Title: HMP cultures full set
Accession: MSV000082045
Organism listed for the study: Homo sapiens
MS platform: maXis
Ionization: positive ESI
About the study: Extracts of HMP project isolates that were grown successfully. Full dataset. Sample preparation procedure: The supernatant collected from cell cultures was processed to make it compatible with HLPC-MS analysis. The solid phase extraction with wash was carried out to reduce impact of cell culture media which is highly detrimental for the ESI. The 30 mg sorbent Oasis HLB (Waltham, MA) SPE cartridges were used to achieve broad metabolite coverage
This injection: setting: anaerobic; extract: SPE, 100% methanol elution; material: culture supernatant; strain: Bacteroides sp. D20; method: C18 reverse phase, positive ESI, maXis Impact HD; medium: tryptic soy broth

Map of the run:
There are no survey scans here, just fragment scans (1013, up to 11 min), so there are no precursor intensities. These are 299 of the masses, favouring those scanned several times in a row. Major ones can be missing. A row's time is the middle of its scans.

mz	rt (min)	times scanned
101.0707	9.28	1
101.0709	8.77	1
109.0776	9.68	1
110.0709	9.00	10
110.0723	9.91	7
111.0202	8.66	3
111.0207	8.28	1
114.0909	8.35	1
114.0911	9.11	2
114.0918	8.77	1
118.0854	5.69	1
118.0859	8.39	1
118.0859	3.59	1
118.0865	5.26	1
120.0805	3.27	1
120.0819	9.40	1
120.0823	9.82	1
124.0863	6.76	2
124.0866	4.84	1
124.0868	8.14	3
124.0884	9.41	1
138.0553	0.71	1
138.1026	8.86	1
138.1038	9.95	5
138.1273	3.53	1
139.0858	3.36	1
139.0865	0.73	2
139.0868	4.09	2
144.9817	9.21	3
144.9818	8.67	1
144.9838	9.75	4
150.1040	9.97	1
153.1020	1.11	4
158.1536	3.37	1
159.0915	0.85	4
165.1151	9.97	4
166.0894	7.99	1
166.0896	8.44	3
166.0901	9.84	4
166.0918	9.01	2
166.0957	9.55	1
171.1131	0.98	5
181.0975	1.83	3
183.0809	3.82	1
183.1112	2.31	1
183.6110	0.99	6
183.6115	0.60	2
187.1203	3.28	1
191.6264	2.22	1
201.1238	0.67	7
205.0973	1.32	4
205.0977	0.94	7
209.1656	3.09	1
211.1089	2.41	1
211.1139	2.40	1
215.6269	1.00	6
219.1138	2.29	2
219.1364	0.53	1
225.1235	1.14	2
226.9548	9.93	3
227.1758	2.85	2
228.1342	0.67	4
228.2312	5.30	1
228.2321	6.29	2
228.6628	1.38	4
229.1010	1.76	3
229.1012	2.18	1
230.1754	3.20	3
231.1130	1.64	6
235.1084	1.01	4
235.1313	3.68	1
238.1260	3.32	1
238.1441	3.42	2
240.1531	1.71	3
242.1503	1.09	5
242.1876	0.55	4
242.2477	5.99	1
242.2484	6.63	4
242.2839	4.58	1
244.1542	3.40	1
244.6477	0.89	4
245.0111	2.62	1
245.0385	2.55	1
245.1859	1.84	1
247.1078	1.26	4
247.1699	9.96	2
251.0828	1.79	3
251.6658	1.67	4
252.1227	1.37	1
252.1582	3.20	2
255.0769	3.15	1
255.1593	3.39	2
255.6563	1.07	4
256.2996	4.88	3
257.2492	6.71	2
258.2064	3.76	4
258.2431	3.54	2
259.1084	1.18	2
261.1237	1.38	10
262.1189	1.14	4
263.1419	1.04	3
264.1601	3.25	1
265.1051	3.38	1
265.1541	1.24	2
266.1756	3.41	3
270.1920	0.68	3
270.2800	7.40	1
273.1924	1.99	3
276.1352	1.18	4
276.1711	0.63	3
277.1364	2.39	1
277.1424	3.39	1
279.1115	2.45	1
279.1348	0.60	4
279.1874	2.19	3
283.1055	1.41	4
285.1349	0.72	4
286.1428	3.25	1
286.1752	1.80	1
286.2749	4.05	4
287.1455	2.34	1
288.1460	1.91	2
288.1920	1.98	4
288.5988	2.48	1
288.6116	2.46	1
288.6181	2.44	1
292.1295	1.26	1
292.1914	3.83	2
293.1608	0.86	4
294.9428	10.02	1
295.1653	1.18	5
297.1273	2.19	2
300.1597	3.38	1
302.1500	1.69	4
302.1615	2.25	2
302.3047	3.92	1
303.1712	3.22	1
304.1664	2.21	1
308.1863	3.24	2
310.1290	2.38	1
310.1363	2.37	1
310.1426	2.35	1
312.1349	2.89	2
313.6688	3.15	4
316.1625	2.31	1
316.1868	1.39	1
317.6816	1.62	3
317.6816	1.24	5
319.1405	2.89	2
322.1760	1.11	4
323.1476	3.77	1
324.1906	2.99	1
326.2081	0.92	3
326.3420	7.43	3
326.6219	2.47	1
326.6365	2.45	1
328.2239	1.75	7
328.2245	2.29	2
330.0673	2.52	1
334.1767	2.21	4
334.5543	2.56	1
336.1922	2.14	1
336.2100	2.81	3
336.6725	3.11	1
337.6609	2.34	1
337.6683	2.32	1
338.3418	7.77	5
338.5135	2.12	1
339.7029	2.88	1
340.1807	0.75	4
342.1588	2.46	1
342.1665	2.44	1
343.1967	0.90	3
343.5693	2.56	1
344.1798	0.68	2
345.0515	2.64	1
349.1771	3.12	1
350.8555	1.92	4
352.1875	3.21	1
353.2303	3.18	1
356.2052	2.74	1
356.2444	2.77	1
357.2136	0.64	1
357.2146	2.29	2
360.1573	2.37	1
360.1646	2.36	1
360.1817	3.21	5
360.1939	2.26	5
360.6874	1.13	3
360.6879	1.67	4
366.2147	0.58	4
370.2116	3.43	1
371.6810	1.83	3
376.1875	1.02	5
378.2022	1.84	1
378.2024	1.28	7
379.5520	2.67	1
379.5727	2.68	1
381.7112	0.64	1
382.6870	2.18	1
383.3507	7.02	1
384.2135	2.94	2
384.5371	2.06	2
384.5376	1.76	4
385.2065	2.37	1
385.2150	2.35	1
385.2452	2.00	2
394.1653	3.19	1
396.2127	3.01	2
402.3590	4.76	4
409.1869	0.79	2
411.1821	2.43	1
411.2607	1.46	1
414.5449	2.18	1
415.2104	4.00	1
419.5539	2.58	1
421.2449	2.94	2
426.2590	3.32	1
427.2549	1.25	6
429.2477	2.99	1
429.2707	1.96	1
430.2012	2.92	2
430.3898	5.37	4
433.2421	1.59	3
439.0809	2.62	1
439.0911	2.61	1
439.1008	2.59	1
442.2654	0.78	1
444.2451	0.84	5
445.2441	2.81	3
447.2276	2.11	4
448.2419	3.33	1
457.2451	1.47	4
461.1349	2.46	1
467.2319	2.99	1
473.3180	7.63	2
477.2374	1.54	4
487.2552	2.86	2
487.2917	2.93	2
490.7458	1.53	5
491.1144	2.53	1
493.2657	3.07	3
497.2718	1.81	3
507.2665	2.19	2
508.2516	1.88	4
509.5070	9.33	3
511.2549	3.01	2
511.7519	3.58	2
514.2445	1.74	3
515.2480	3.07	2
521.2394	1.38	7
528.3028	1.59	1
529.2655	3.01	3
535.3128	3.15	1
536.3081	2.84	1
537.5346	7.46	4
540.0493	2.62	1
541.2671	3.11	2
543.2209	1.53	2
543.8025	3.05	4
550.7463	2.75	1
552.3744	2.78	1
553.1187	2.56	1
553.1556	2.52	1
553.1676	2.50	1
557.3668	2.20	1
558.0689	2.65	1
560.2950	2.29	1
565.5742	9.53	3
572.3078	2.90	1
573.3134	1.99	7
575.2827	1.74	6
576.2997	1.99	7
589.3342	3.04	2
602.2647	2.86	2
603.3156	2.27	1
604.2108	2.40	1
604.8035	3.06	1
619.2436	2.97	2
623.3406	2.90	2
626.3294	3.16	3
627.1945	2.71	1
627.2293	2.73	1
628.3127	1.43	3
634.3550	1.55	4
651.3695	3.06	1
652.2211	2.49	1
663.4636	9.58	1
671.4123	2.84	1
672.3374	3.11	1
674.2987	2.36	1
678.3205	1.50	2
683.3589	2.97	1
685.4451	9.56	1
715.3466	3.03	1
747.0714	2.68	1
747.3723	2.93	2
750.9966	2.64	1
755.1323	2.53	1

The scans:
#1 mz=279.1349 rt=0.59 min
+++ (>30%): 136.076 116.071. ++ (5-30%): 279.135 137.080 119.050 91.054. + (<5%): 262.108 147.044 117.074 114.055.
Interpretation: Neutral formula C14H18N2O4 ([M+H]+); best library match tyrosyl-proline, SMILES NC(Cc1ccc(O)cc1)C(=O)N1CCCC1C(=O)O. Isomers are not excluded. Compound class: Carboxylic acids and derivatives.
Fragment ions: 279.135 = C14H19N2O4+ (precursor); 262.108 = C14H16NO4+ loss of NH3; 147.044 = C9H7O2+; 136.076 = C8H10NO+ tyrosine immonium; 119.050 = C8H7O+; 116.071 = C5H10NO2+ (piece *N1CCCC1C(=O)O); 114.055 = C5H8NO2+ (piece *N1CCCC1C(=O)O); 91.054 = C7H7+ benzyl/tropylium

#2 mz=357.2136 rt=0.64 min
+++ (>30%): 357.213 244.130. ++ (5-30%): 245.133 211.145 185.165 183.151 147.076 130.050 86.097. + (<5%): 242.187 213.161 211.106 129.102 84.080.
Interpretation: [M+H]+ of C16H28N4O5; a weak lead is Ile-Pro-Gln, CCC(C)C(N)C(=O)N1CCCC1C(=O)NC(CCC(N)=O)C(=O)O or something close to it.
Fragment ions: 357.213 = C16H29N4O5+ (precursor); 244.130 = C10H18N3O4+; 213.161 = C11H21N2O2+; 211.145 = C11H19N2O2+; 185.165 = C10H21N2O+; 147.076 = C5H11N2O3+; 130.050 = C5H8NO3+; 129.102 = C6H13N2O+; 86.097 = C5H12N+
Ranked candidates for C16H28N4O5 [M+H]+: 0.26 Ile-Pro-Gln, CCC(C)C(N)C(=O)N1CCCC1C(=O)NC(CCC(N)=O)C(=O)O; 0.15 Leu-Pro-Gln, CC(C)CC(N)C(=O)N1CCCC1C(=O)NC(CCC(N)=O)C(=O)O; 0.59 other

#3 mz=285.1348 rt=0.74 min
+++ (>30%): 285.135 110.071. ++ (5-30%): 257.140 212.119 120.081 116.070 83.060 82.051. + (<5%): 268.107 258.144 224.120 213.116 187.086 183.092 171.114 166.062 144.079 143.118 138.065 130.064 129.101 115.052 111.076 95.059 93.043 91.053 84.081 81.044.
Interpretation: [M+H]+ of C15H16N4O2; a weak lead is CYCLO(-HIS-PHE), O=C1NC(Cc2cnc[nH]2)C(=O)NC1Cc1ccccc1 or something close to it. Class: Carboxylic acids and derivatives.
Fragment ions: 285.135 = C15H17N4O2+ (precursor); 268.107 = C15H14N3O2+ loss of NH3; 257.140 = C14H17N4O+ loss of CO; 212.119 = C13H14N3+ loss of C2H3NO2; 166.062 = C7H8N3O2+; 130.064 = C9H8N+; 120.081 = C8H10N+; 116.070 = C5H10NO2+; 110.071 = C5H8N3+; 83.060 = C4H7N2+; 81.044 = C4H5N2+

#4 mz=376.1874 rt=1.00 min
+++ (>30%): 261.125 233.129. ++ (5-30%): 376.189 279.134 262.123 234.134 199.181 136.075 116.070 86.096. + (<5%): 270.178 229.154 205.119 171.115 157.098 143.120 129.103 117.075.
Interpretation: [M+H]+ of C19H25N3O5; probably Pro-Tyr-Pro, O=C(NC(Cc1ccc(O)cc1)C(=O)N1CCCC1C(=O)O)C1CCCN1 or a near isomer.
Fragment ions: 376.189 = C19H26N3O5+ (precursor); 279.134 = C14H19N2O4+ loss of C5H7NO; 262.123 = C18H16NO+; 261.125 = C14H17N2O3+; 233.129 = C13H17N2O2+; 136.075 = C8H10NO+; 116.070 = C5H10NO2+; 86.096 = C5H12N+

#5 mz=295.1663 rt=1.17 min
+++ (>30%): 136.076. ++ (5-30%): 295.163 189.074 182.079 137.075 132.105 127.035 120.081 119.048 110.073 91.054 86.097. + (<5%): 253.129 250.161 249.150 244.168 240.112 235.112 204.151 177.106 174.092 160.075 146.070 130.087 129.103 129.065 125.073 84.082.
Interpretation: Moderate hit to H-Tyr-Leu-OH, CC(C)CC(NC(=O)C(N)Cc1ccc(O)cc1)C(=O)O; C15H22N2O4 as [M+H]+. The formula is firmer than the structure. The isomer H-Tyr-Ile-OH (CCC(C)C(NC(=O)C(N)Cc1ccc(O)cc1)C(=O)O) fits about as well. Belongs to Organic acids and derivatives / Carboxylic acids and derivatives.
Fragment ions: 295.163 = C15H23N2O4+ (precursor); 136.076 = C8H10NO+; 130.087 = C6H12NO2+; 129.103 = C6H13N2O+; 120.081 = C8H10N+; 91.054 = C7H7+; 86.097 = C5H12N+; 84.082 = C5H10N+

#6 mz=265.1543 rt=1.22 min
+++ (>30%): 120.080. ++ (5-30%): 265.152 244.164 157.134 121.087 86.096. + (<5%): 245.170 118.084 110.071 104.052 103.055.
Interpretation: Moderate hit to Phenylalanylvaline, CC(C)C(NC(=O)C(N)Cc1ccccc1)C(=O)O; C14H20N2O3 as [M+H]+. The formula is firmer than the structure. Class: Carboxylic acids and derivatives.
Fragment ions: 265.152 = C14H21N2O3+ (precursor); 120.080 = C8H10N+; 103.055 = C8H7+; 86.096 = C5H12N+

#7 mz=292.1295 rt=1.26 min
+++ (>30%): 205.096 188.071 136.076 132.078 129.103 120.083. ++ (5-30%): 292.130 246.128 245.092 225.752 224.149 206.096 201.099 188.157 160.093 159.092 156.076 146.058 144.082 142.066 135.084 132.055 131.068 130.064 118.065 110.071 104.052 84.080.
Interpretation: [M+H]+ of C14H17N3O4; a weak lead is NC(CO)C(=O)NC(Cc1c[nH]c2ccccc12)C(=O)O or something close to it. Class: Carboxylic acids and derivatives.
Fragment ions: 292.130 = C14H18N3O4+ (precursor); 245.092 = C13H13N2O3+ loss of CH5NO; 205.096 = C11H13N2O2+ loss of C3H5NO2; 188.071 = C11H10NO2+; 159.092 = C10H11N2+; 156.076 = C6H10N3O2+; 136.076 = C8H10NO+; 132.055 = C7H6N3+; 130.064 = C9H8N+; 129.103 = C6H13N2O+; 118.065 = C8H8N+; 110.071 = C5H8N3+; 84.080 = C5H10N+

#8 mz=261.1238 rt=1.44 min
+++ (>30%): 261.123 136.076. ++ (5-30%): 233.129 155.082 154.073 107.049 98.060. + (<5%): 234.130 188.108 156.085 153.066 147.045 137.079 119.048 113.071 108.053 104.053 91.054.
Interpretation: Level 2: cyclo(tyrosyl-prolyl) | C14H16N2O3 | [M+H]+ | O=C1C(Cc2ccc(O)cc2)N=C(O)C2CCCN12 Isomers are not excluded. Compound class: Organic acids and derivatives > Carboxylic acids and derivatives.
Fragment ions: 261.123 = C14H17N2O3+ (precursor); 233.129 = C13H17N2O2+ loss of CO; 188.108 = C12H14NO+ loss of C2H3NO2; 155.082 = C7H11N2O2+ (piece *C1N=C(O)C2CCCN2C1=O); 154.073 = C7H10N2O2+•; 153.066 = C7H9N2O2+ (piece *C1N=C(O)C2CCCN2C1=O); 147.045 = C9H7O2+; 136.076 = C8H10NO+ tyrosine immonium; 119.048 = C8H7O+; 113.071 = C5H9N2O+; 107.049 = C7H7O+ hydroxybenzyl; 98.060 = C5H8NO+; 91.054 = C7H7+ benzyl/tropylium

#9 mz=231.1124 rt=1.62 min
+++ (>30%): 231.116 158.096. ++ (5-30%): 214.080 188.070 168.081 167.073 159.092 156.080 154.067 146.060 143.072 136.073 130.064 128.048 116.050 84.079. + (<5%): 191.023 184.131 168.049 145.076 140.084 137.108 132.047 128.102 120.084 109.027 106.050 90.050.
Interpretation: C13H14N2O2, [M+H]+: Tetrahydroharman-3-carboxylic acid or an isomer (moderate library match). CC1NC(C(=O)O)Cc2c1[nH]c1ccccc21. Belongs to Alkaloids and derivatives > Harmala alkaloids.
Fragment ions: 188.070 = C11H10NO2+ loss of C2H5N; 168.081 = C12H10N+ loss of CH5NO2; 158.096 = C11H12N+ loss of C2H3NO2; 146.060 = C9H8NO+ loss of C4H7NO; 143.072 = C10H9N+•; 130.064 = C9H8N+

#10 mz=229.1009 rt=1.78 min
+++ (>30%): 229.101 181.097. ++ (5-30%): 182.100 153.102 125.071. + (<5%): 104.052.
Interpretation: [M+H]+ of C10H16N2O2S; a weak lead is cyclo(methionylpropyl), CSCCC1NC(=O)C2CCCN2C1=O or something close to it.
Fragment ions: 229.101 = C10H17N2O2S+ (precursor); 181.097 = C9H13N2O2+ loss of CH4S; 153.102 = C8H13N2O+ loss of C2H4OS; 125.071 = C6H9N2O+

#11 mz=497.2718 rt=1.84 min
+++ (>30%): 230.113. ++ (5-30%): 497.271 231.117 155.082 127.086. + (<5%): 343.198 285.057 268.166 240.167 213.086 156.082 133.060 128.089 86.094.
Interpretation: [M+H]+ of C22H36N6O7; a weak lead is CCC(C)C(NC(=O)C1CCCN1C(=O)CN)C(=O)N1CCCC1C(=O)NC(CC(N)=O)C(=O)O or something close to it. Class: Polypeptides.
Fragment ions: 497.271 = C22H37N6O7+ (precursor); 230.113 = C9H16N3O4+; 213.086 = C9H13N2O4+; 155.082 = C7H11N2O2+; 127.086 = C6H11N2O+

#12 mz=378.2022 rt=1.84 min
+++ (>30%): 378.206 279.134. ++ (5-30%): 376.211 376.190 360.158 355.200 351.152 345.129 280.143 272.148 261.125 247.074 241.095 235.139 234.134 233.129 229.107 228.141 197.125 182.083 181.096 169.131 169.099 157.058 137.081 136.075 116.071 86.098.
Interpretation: [M+H]+ of C19H27N3O5; a weak lead is Val-Pro-Tyr, CC(C)C(N)C(=O)N1CCCC1C(=O)NC(Cc1ccc(O)cc1)C(=O)O or something close to it. Class: Carboxylic acids and derivatives. This scan alone may not settle the call.
Fragment ions: 378.206 = C19H28N3O5+ (precursor); 280.143 = C17H18N3O+; 279.134 = C14H19N2O4+ loss of C5H9NO; 272.148 = C13H22NO5+; 261.125 = C17H15N3+•; 233.129 = C13H17N2O2+; 229.107 = C11H17O5+; 181.096 = C9H13N2O2+; 136.075 = C8H10NO+; 116.071 = C5H10NO2+

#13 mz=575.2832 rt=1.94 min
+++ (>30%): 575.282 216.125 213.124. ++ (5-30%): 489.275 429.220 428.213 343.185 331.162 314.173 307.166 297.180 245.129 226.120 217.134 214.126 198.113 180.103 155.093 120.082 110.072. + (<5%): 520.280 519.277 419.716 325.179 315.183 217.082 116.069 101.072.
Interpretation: [M+H]+ of C27H38N6O8; a weak lead is NC(=O)CCC(NC(=O)C1CCCN1C(=O)C1CCCN1C(=O)C(N)Cc1ccccc1)C(=O)NC(CO)C(=O)O or something close to it.
Fragment ions: 575.282 = C27H39N6O8+ (precursor); 519.277 = C26H39N4O7+ loss of CN2O; 429.220 = C20H33N2O8+; 428.213 = C18H30N5O7+; 245.129 = C14H17N2O2+; 217.134 = C13H17N2O+; 216.125 = C11H14N5+; 213.124 = C10H17N2O3+; 198.113 = C10H16NO3+; 155.093 = C6H11N4O+; 101.072 = C4H9N2O+

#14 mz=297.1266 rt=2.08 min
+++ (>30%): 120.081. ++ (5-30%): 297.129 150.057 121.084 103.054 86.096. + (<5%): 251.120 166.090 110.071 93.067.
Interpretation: Formula C14H20N2O3S, ion [M+H]+. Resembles H-Phe-Met-OH (S(C)CCC(NC(=O)C(N)Cc1ccccc1)C(=O)O) but not peak for peak; possibly an isomer. Compound class: Organic acids and derivatives / Carboxylic acids and derivatives.
Fragment ions: 297.129 = C14H21N2O3S+ (precursor); 251.120 = C13H19N2OS+ loss of CH2O2; 150.057 = C5H12NO2S+; 120.081 = C8H10N+; 103.054 = C8H7+; 86.096 = C5H12N+

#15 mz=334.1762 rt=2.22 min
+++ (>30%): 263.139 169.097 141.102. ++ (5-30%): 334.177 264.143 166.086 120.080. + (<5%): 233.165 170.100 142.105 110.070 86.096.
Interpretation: [M+H]+ of C17H23N3O4; probably Ala-Pro-Phe, CC(N)C(=O)N1CCCC1C(=O)NC(Cc1ccccc1)C(=O)O or a near isomer. Class: Polypeptides.
Fragment ions: 334.177 = C17H24N3O4+ (precursor); 263.139 = C14H19N2O3+ loss of C3H5NO; 169.097 = C8H13N2O2+; 166.086 = C9H12NO2+; 141.102 = C7H13N2O+; 120.080 = C8H10N+; 86.096 = C5H12N+

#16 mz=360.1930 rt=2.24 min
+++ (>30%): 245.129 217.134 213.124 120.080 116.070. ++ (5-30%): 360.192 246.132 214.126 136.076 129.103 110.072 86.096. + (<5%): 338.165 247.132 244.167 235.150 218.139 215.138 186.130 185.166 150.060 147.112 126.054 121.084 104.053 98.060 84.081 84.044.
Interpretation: [M+H]+ of C19H25N3O4; probably Phe-Pro-Pro, NC(Cc1ccccc1)C(=O)N1CCCC1C(=O)N1CCCC1C(=O)O or a near isomer. Class: Polypeptides.
Fragment ions: 360.192 = C19H26N3O4+ (precursor); 245.129 = C14H17N2O2+; 217.134 = C13H17N2O+; 213.124 = C10H17N2O3+; 136.076 = C8H10NO+; 129.103 = C6H13N2O+; 120.080 = C8H10N+; 116.070 = C5H10NO2+; 110.072 = C5H8N3+; 98.060 = C5H8NO+; 86.096 = C5H12N+; 84.081 = C5H10N+; 84.044 = C4H6NO+

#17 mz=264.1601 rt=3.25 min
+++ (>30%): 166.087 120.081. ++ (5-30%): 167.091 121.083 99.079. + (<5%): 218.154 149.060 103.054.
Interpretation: Neutral formula C15H21NO3 ([M+H]+); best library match Phe-C6:0, SMILES CCCCCC(=O)NC(Cc1ccccc1)C(=O)O.
Fragment ions: 218.154 = C14H20NO+ loss of CH2O2; 166.087 = C9H12NO2+ (piece *NC(Cc1ccccc1)C(=O)O); 149.060 = C9H9O2+ (piece *C(Cc1ccccc1)C(=O)O); 120.081 = C8H10N+ phenylalanine immonium; 103.054 = C8H7+

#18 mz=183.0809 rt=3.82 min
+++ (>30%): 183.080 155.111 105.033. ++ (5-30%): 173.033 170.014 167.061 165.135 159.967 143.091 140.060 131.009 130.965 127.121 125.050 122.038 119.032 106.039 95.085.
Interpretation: [M+H]+ of C13H10O; a weak lead is Benzophenone, O=C(c1ccccc1)c1ccccc1 or something close to it.

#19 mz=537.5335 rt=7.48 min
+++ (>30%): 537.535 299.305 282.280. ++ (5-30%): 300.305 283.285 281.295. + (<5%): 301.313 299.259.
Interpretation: [M+H]+ of C34H68N2O2; a weak lead is N-[2-(hexadecanoylamino)ethyl]hexadecanamide, CCCCCCCCCCCCCCCC(=O)NCCNC(=O)CCCCCCCCCCCCCCC or something close to it. Class: Fatty Acyls.
Fragment ions: 537.535 = C34H69N2O2+ (precursor); 299.305 = C18H39N2O+; 282.280 = C18H36NO+; 281.295 = C18H37N2+

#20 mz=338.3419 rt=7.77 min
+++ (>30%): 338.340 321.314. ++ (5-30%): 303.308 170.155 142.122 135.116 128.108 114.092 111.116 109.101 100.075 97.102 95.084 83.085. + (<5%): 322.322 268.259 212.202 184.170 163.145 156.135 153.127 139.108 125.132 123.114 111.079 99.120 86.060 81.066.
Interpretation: C22H43NO, seen as [M+H]+: FA 22:1 amide. (fatty acid amide).
Fragment ions: 338.340 = C22H44NO+ (precursor); 321.314 = C22H41O+ loss of NH3; 212.202 = C13H26NO+; 184.170 = C11H22NO+; 170.155 = C10H20NO+; 153.127 = C10H17O+; 142.122 = C8H16NO+; 135.116 = C10H15+; 128.108 = C7H14NO+; 125.132 = C9H17+; 114.092 = C6H12NO+; 111.116 = C8H15+; 111.079 = C7H11O+; 109.101 = C8H13+; 100.075 = C5H10NO+; 97.102 = C7H13+; 95.084 = C7H11+; 86.060 = C4H8NO+; 83.085 = C6H11+

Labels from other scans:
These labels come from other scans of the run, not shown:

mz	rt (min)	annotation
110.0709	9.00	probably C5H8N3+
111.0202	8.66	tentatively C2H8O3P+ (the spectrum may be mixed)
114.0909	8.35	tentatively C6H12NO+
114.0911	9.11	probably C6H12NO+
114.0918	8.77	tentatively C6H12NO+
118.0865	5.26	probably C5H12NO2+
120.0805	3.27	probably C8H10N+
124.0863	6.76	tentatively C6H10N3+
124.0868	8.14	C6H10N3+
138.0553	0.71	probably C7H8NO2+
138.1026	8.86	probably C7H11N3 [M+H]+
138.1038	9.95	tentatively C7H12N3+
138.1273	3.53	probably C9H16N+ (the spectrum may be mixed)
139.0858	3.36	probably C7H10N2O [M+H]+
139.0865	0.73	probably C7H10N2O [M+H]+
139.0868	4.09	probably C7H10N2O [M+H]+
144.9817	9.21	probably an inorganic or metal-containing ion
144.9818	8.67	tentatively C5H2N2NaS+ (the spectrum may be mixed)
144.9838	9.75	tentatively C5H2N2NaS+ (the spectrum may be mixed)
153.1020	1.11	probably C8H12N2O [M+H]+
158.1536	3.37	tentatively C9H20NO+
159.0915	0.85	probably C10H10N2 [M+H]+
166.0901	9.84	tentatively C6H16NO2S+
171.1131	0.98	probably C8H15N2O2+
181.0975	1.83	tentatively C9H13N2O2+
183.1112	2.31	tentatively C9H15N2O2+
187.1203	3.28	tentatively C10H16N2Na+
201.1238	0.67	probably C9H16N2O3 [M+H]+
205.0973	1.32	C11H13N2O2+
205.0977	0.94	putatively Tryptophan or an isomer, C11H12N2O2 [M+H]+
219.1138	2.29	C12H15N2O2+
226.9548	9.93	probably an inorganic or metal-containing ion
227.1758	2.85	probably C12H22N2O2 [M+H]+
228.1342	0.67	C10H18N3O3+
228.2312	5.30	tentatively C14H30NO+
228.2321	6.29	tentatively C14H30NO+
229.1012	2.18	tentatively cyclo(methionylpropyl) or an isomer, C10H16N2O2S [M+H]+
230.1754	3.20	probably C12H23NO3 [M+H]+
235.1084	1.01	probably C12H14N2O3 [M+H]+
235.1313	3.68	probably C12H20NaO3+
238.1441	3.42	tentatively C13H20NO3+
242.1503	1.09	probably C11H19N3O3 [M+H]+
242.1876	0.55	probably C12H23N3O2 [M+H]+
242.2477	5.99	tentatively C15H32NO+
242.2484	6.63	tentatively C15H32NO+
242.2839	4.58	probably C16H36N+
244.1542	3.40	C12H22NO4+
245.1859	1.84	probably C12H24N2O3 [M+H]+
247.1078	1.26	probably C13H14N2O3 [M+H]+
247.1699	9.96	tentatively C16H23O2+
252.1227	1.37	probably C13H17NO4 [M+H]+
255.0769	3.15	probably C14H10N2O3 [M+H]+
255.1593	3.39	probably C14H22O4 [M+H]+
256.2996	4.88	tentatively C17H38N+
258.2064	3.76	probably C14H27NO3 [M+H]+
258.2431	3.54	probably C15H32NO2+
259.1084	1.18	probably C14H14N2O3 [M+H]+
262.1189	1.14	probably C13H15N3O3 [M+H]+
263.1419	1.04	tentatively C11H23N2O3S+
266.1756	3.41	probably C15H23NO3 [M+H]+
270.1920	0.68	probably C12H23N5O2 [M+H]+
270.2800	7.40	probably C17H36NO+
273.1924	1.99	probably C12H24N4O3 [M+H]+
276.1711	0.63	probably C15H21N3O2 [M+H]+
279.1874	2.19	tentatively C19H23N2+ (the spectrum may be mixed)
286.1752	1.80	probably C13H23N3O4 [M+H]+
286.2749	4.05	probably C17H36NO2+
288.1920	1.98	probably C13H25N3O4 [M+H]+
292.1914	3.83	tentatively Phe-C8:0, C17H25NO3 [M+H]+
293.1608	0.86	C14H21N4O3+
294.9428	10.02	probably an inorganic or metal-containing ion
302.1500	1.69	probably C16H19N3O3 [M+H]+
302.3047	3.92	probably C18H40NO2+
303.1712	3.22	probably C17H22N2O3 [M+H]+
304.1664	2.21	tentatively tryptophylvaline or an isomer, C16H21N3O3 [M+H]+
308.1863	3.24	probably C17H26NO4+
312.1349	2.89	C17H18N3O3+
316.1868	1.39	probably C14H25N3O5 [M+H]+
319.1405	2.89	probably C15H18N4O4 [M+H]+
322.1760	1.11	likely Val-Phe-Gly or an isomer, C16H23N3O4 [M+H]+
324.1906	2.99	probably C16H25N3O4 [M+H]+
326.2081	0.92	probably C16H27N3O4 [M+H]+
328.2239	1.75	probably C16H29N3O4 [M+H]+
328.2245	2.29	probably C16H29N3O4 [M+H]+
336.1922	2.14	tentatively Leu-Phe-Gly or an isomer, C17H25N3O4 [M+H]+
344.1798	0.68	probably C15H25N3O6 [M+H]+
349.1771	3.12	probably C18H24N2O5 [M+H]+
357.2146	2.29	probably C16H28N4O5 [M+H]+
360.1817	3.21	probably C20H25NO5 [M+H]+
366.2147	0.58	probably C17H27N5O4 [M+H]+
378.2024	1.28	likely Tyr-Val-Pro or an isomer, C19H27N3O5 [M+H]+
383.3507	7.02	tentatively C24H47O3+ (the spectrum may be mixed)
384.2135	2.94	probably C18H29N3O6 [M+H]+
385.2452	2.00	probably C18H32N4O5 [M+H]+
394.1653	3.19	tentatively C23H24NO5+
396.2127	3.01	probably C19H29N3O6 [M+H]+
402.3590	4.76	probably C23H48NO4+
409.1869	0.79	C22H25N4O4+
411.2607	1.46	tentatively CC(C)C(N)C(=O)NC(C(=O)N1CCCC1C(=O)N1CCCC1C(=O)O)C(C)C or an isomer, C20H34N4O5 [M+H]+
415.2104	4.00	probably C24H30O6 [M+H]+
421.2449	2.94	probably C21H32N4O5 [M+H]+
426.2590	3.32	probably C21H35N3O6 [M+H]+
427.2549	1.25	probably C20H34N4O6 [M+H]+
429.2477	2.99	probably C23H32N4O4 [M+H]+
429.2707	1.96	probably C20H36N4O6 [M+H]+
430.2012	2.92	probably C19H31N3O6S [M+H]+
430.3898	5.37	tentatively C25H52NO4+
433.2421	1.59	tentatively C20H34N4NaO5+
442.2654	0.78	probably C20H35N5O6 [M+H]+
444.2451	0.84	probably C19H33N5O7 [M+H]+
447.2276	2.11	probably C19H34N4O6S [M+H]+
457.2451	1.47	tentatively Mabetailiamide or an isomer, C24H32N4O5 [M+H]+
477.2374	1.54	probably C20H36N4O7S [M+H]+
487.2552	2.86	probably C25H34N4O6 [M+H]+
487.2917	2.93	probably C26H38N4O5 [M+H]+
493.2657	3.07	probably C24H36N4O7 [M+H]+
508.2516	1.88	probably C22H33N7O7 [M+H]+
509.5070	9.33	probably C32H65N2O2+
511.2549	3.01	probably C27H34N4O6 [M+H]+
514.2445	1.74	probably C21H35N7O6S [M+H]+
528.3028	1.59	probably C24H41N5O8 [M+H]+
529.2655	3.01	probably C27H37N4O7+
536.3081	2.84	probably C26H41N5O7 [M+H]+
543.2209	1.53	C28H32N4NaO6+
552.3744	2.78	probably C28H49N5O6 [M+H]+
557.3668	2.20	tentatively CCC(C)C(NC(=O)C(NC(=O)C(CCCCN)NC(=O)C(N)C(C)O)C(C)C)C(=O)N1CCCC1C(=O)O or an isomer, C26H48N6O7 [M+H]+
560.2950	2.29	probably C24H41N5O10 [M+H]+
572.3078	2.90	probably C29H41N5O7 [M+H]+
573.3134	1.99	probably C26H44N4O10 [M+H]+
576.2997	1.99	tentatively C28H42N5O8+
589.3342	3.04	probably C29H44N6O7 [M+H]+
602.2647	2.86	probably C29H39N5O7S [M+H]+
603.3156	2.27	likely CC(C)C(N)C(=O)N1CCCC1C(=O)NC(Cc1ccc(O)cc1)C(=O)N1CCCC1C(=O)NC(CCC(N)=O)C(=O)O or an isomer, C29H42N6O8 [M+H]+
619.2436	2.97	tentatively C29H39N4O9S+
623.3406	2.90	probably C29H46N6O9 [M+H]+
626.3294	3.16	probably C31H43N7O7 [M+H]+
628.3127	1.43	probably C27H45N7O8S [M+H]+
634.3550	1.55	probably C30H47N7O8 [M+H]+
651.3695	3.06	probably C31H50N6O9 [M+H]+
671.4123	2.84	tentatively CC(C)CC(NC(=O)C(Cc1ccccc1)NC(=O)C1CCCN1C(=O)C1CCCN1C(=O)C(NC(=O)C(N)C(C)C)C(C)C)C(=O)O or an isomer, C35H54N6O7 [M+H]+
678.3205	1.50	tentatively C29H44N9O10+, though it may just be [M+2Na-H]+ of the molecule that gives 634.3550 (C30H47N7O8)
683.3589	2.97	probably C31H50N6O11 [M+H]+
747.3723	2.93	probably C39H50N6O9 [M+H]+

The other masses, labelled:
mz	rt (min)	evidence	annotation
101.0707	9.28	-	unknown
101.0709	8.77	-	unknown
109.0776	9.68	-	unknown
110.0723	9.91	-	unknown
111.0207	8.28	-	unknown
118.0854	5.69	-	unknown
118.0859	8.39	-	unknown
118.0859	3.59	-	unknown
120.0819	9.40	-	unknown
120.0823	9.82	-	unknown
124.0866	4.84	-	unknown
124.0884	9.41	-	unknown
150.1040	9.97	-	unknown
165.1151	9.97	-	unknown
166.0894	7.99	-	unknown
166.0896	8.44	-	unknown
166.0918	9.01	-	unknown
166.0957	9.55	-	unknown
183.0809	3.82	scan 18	tentatively Benzophenone or an isomer, C13H10O [M+H]+, usually a lab contaminant
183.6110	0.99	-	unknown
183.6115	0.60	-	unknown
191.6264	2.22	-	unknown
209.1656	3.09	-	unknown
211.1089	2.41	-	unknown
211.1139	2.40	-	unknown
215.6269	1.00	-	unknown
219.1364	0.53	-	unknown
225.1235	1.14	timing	probably [M+H-NH3]+ of the molecule that gives 242.1503 (C11H19N3O3)
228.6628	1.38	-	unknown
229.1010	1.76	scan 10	tentatively cyclo(methionylpropyl) or an isomer, C10H16N2O2S [M+H]+
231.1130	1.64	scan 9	tentatively Tetrahydroharman-3-carboxylic acid or an isomer, C13H14N2O2 [M+H]+
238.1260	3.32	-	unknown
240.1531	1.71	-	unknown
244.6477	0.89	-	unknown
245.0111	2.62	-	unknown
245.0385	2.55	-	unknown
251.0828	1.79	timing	probably [M+Na]+ of the molecule that gives 229.1010 (tentatively cyclo(methionylpropyl) or an isomer)
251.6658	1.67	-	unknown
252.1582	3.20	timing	probably [M+Na]+ of the molecule that gives 230.1754 (C12H23NO3)
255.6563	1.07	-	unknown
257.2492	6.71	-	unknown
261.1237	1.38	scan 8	putatively cyclo(tyrosyl-prolyl), C14H16N2O3 [M+H]+
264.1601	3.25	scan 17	putatively Phe-C6:0, C15H21NO3 [M+H]+
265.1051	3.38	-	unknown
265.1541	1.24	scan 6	tentatively Phenylalanylvaline or an isomer, C14H20N2O3 [M+H]+
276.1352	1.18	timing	probably [M+NH4]+ of the molecule that gives 259.1084 (C14H14N2O3)
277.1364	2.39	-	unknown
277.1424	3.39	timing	probably [M+Na]+ of the molecule that gives 255.1593 (C14H22O4)
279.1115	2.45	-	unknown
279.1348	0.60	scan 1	putatively tyrosyl-proline, C14H18N2O4 [M+H]+
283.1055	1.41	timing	probably [M+Na]+ of the molecule that gives 261.1237 (putatively cyclo(tyrosyl-prolyl))
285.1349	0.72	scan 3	tentatively CYCLO(-HIS-PHE) or an isomer, C15H16N4O2 [M+H]+
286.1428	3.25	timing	probably [M+Na]+ of the molecule that gives 264.1601 (putatively Phe-C6:0)
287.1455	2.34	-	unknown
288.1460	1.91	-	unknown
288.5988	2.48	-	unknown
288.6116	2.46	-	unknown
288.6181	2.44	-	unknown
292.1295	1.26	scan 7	tentatively NC(CO)C(=O)NC(Cc1c[nH]c2ccccc12)C(=O)O or an isomer, C14H17N3O4 [M+H]+
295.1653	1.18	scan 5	tentatively H-Tyr-Leu-OH or an isomer, C15H22N2O4 [M+H]+
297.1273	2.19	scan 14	tentatively H-Phe-Met-OH or an isomer, C14H20N2O3S [M+H]+
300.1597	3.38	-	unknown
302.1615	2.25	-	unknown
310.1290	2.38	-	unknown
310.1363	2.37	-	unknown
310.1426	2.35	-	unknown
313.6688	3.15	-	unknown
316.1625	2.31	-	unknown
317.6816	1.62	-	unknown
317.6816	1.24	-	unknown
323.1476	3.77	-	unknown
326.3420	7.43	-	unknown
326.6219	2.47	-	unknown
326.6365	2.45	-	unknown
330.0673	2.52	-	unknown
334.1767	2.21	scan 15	likely Ala-Pro-Phe or an isomer, C17H23N3O4 [M+H]+
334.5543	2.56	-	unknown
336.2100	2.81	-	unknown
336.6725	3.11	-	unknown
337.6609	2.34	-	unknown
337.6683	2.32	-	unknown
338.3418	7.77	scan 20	putatively FA 22:1 amide, C22H43NO [M+H]+, usually a lab contaminant
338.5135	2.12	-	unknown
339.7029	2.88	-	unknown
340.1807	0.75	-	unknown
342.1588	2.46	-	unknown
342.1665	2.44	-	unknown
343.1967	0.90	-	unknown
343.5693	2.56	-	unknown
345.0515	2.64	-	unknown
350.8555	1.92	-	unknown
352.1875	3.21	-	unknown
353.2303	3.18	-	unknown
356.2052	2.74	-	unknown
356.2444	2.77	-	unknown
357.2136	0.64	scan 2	tentatively Ile-Pro-Gln or an isomer, C16H28N4O5 [M+H]+
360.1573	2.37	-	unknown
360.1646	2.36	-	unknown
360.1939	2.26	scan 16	likely Phe-Pro-Pro or an isomer, C19H25N3O4 [M+H]+
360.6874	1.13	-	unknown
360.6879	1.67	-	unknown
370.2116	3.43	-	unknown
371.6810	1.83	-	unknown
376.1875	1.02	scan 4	likely Pro-Tyr-Pro or an isomer, C19H25N3O5 [M+H]+
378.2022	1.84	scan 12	tentatively Val-Pro-Tyr or an isomer, C19H27N3O5 [M+H]+
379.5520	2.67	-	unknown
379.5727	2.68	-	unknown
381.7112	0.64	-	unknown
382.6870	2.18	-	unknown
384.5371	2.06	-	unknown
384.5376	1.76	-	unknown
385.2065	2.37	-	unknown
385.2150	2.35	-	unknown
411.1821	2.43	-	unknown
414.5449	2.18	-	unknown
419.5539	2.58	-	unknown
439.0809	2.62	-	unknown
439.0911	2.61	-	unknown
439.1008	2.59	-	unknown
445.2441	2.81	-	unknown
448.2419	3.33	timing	probably [M+Na]+ of the molecule that gives 426.2590 (C21H35N3O6)
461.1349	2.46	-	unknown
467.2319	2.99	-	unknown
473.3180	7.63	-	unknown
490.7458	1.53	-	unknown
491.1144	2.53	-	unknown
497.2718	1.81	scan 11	tentatively CCC(C)C(NC(=O)C1CCCN1C(=O)CN)C(=O)N1CCCC1C(=O)NC(CC(N)=O)C(=O)O or an isomer, C22H36N6O7 [M+H]+
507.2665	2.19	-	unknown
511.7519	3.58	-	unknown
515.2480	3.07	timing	probably [M+Na]+ of the molecule that gives 493.2657 (C24H36N4O7)
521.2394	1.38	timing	probably [2M+H]+ of the molecule that gives 261.1237 (putatively cyclo(tyrosyl-prolyl))
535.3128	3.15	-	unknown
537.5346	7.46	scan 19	tentatively N-[2-(hexadecanoylamino)ethyl]hexadecanamide or an isomer, C34H68N2O2 [M+H]+, usually a lab contaminant
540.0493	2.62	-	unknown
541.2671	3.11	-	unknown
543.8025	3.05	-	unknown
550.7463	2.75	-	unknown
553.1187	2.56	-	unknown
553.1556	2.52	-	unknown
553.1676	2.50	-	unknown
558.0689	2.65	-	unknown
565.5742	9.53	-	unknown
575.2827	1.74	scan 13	tentatively NC(=O)CCC(NC(=O)C1CCCN1C(=O)C1CCCN1C(=O)C(N)Cc1ccccc1)C(=O)NC(CO)C(=O)O or an isomer, C27H38N6O8 [M+H]+
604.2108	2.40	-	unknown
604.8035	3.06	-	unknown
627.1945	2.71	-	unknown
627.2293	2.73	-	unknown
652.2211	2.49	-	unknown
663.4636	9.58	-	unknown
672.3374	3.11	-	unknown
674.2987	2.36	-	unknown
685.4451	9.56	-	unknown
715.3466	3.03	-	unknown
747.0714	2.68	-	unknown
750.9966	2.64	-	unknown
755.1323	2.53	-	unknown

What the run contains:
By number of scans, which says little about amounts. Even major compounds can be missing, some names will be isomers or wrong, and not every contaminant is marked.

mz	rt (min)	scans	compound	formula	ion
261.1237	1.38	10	putatively cyclo(tyrosyl-prolyl)	C14H16N2O3	[M+H]+
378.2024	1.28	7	likely Tyr-Val-Pro or an isomer	C19H27N3O5	[M+H]+
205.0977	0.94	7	putatively Tryptophan or an isomer	C11H12N2O2	[M+H]+
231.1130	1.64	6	tentatively Tetrahydroharman-3-carboxylic acid or an isomer	C13H14N2O2	[M+H]+
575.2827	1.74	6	tentatively NC(=O)CCC(NC(=O)C1CCCN1C(=O)C1CCCN1C(=O)C(N)Cc1ccccc1)C(=O)NC(CO)C(=O)O or an isomer	C27H38N6O8	[M+H]+
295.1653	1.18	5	tentatively H-Tyr-Leu-OH or an isomer	C15H22N2O4	[M+H]+
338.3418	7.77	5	putatively FA 22:1 amide, usually a lab contaminant	C22H43NO	[M+H]+
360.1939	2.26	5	likely Phe-Pro-Pro or an isomer	C19H25N3O4	[M+H]+
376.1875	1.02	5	likely Pro-Tyr-Pro or an isomer	C19H25N3O5	[M+H]+
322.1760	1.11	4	likely Val-Phe-Gly or an isomer	C16H23N3O4	[M+H]+
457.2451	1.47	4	tentatively Mabetailiamide or an isomer	C24H32N4O5	[M+H]+
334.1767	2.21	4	likely Ala-Pro-Phe or an isomer	C17H23N3O4	[M+H]+
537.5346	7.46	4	tentatively N-[2-(hexadecanoylamino)ethyl]hexadecanamide or an isomer, usually a lab contaminant	C34H68N2O2	[M+H]+
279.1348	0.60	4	putatively tyrosyl-proline	C14H18N2O4	[M+H]+
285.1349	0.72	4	tentatively CYCLO(-HIS-PHE) or an isomer	C15H16N4O2	[M+H]+
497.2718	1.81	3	tentatively CCC(C)C(NC(=O)C1CCCN1C(=O)CN)C(=O)N1CCCC1C(=O)NC(CC(N)=O)C(=O)O or an isomer	C22H36N6O7	[M+H]+
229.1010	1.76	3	tentatively cyclo(methionylpropyl) or an isomer	C10H16N2O2S	[M+H]+
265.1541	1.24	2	tentatively Phenylalanylvaline or an isomer	C14H20N2O3	[M+H]+
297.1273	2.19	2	tentatively H-Phe-Met-OH or an isomer	C14H20N2O3S	[M+H]+
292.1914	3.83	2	tentatively Phe-C8:0	C17H25NO3	[M+H]+
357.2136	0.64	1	tentatively Ile-Pro-Gln or an isomer	C16H28N4O5	[M+H]+
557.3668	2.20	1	tentatively CCC(C)C(NC(=O)C(NC(=O)C(CCCCN)NC(=O)C(N)C(C)O)C(C)C)C(=O)N1CCCC1C(=O)O or an isomer	C26H48N6O7	[M+H]+
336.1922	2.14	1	tentatively Leu-Phe-Gly or an isomer	C17H25N3O4	[M+H]+
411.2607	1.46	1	tentatively CC(C)C(N)C(=O)NC(C(=O)N1CCCC1C(=O)N1CCCC1C(=O)O)C(C)C or an isomer	C20H34N4O5	[M+H]+
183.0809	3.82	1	tentatively Benzophenone or an isomer, usually a lab contaminant	C13H10O	[M+H]+
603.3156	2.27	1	likely CC(C)C(N)C(=O)N1CCCC1C(=O)NC(Cc1ccc(O)cc1)C(=O)N1CCCC1C(=O)NC(CCC(N)=O)C(=O)O or an isomer	C29H42N6O8	[M+H]+
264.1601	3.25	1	putatively Phe-C6:0	C15H21NO3	[M+H]+
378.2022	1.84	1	tentatively Val-Pro-Tyr or an isomer	C19H27N3O5	[M+H]+
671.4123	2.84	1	tentatively CC(C)CC(NC(=O)C(Cc1ccccc1)NC(=O)C1CCCN1C(=O)C1CCCN1C(=O)C(NC(=O)C(N)C(C)C)C(C)C)C(=O)O or an isomer	C35H54N6O7	[M+H]+
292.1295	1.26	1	tentatively NC(CO)C(=O)NC(Cc1c[nH]c2ccccc12)C(=O)O or an isomer	C14H17N3O4	[M+H]+
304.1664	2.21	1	tentatively tryptophylvaline or an isomer	C16H21N3O3	[M+H]+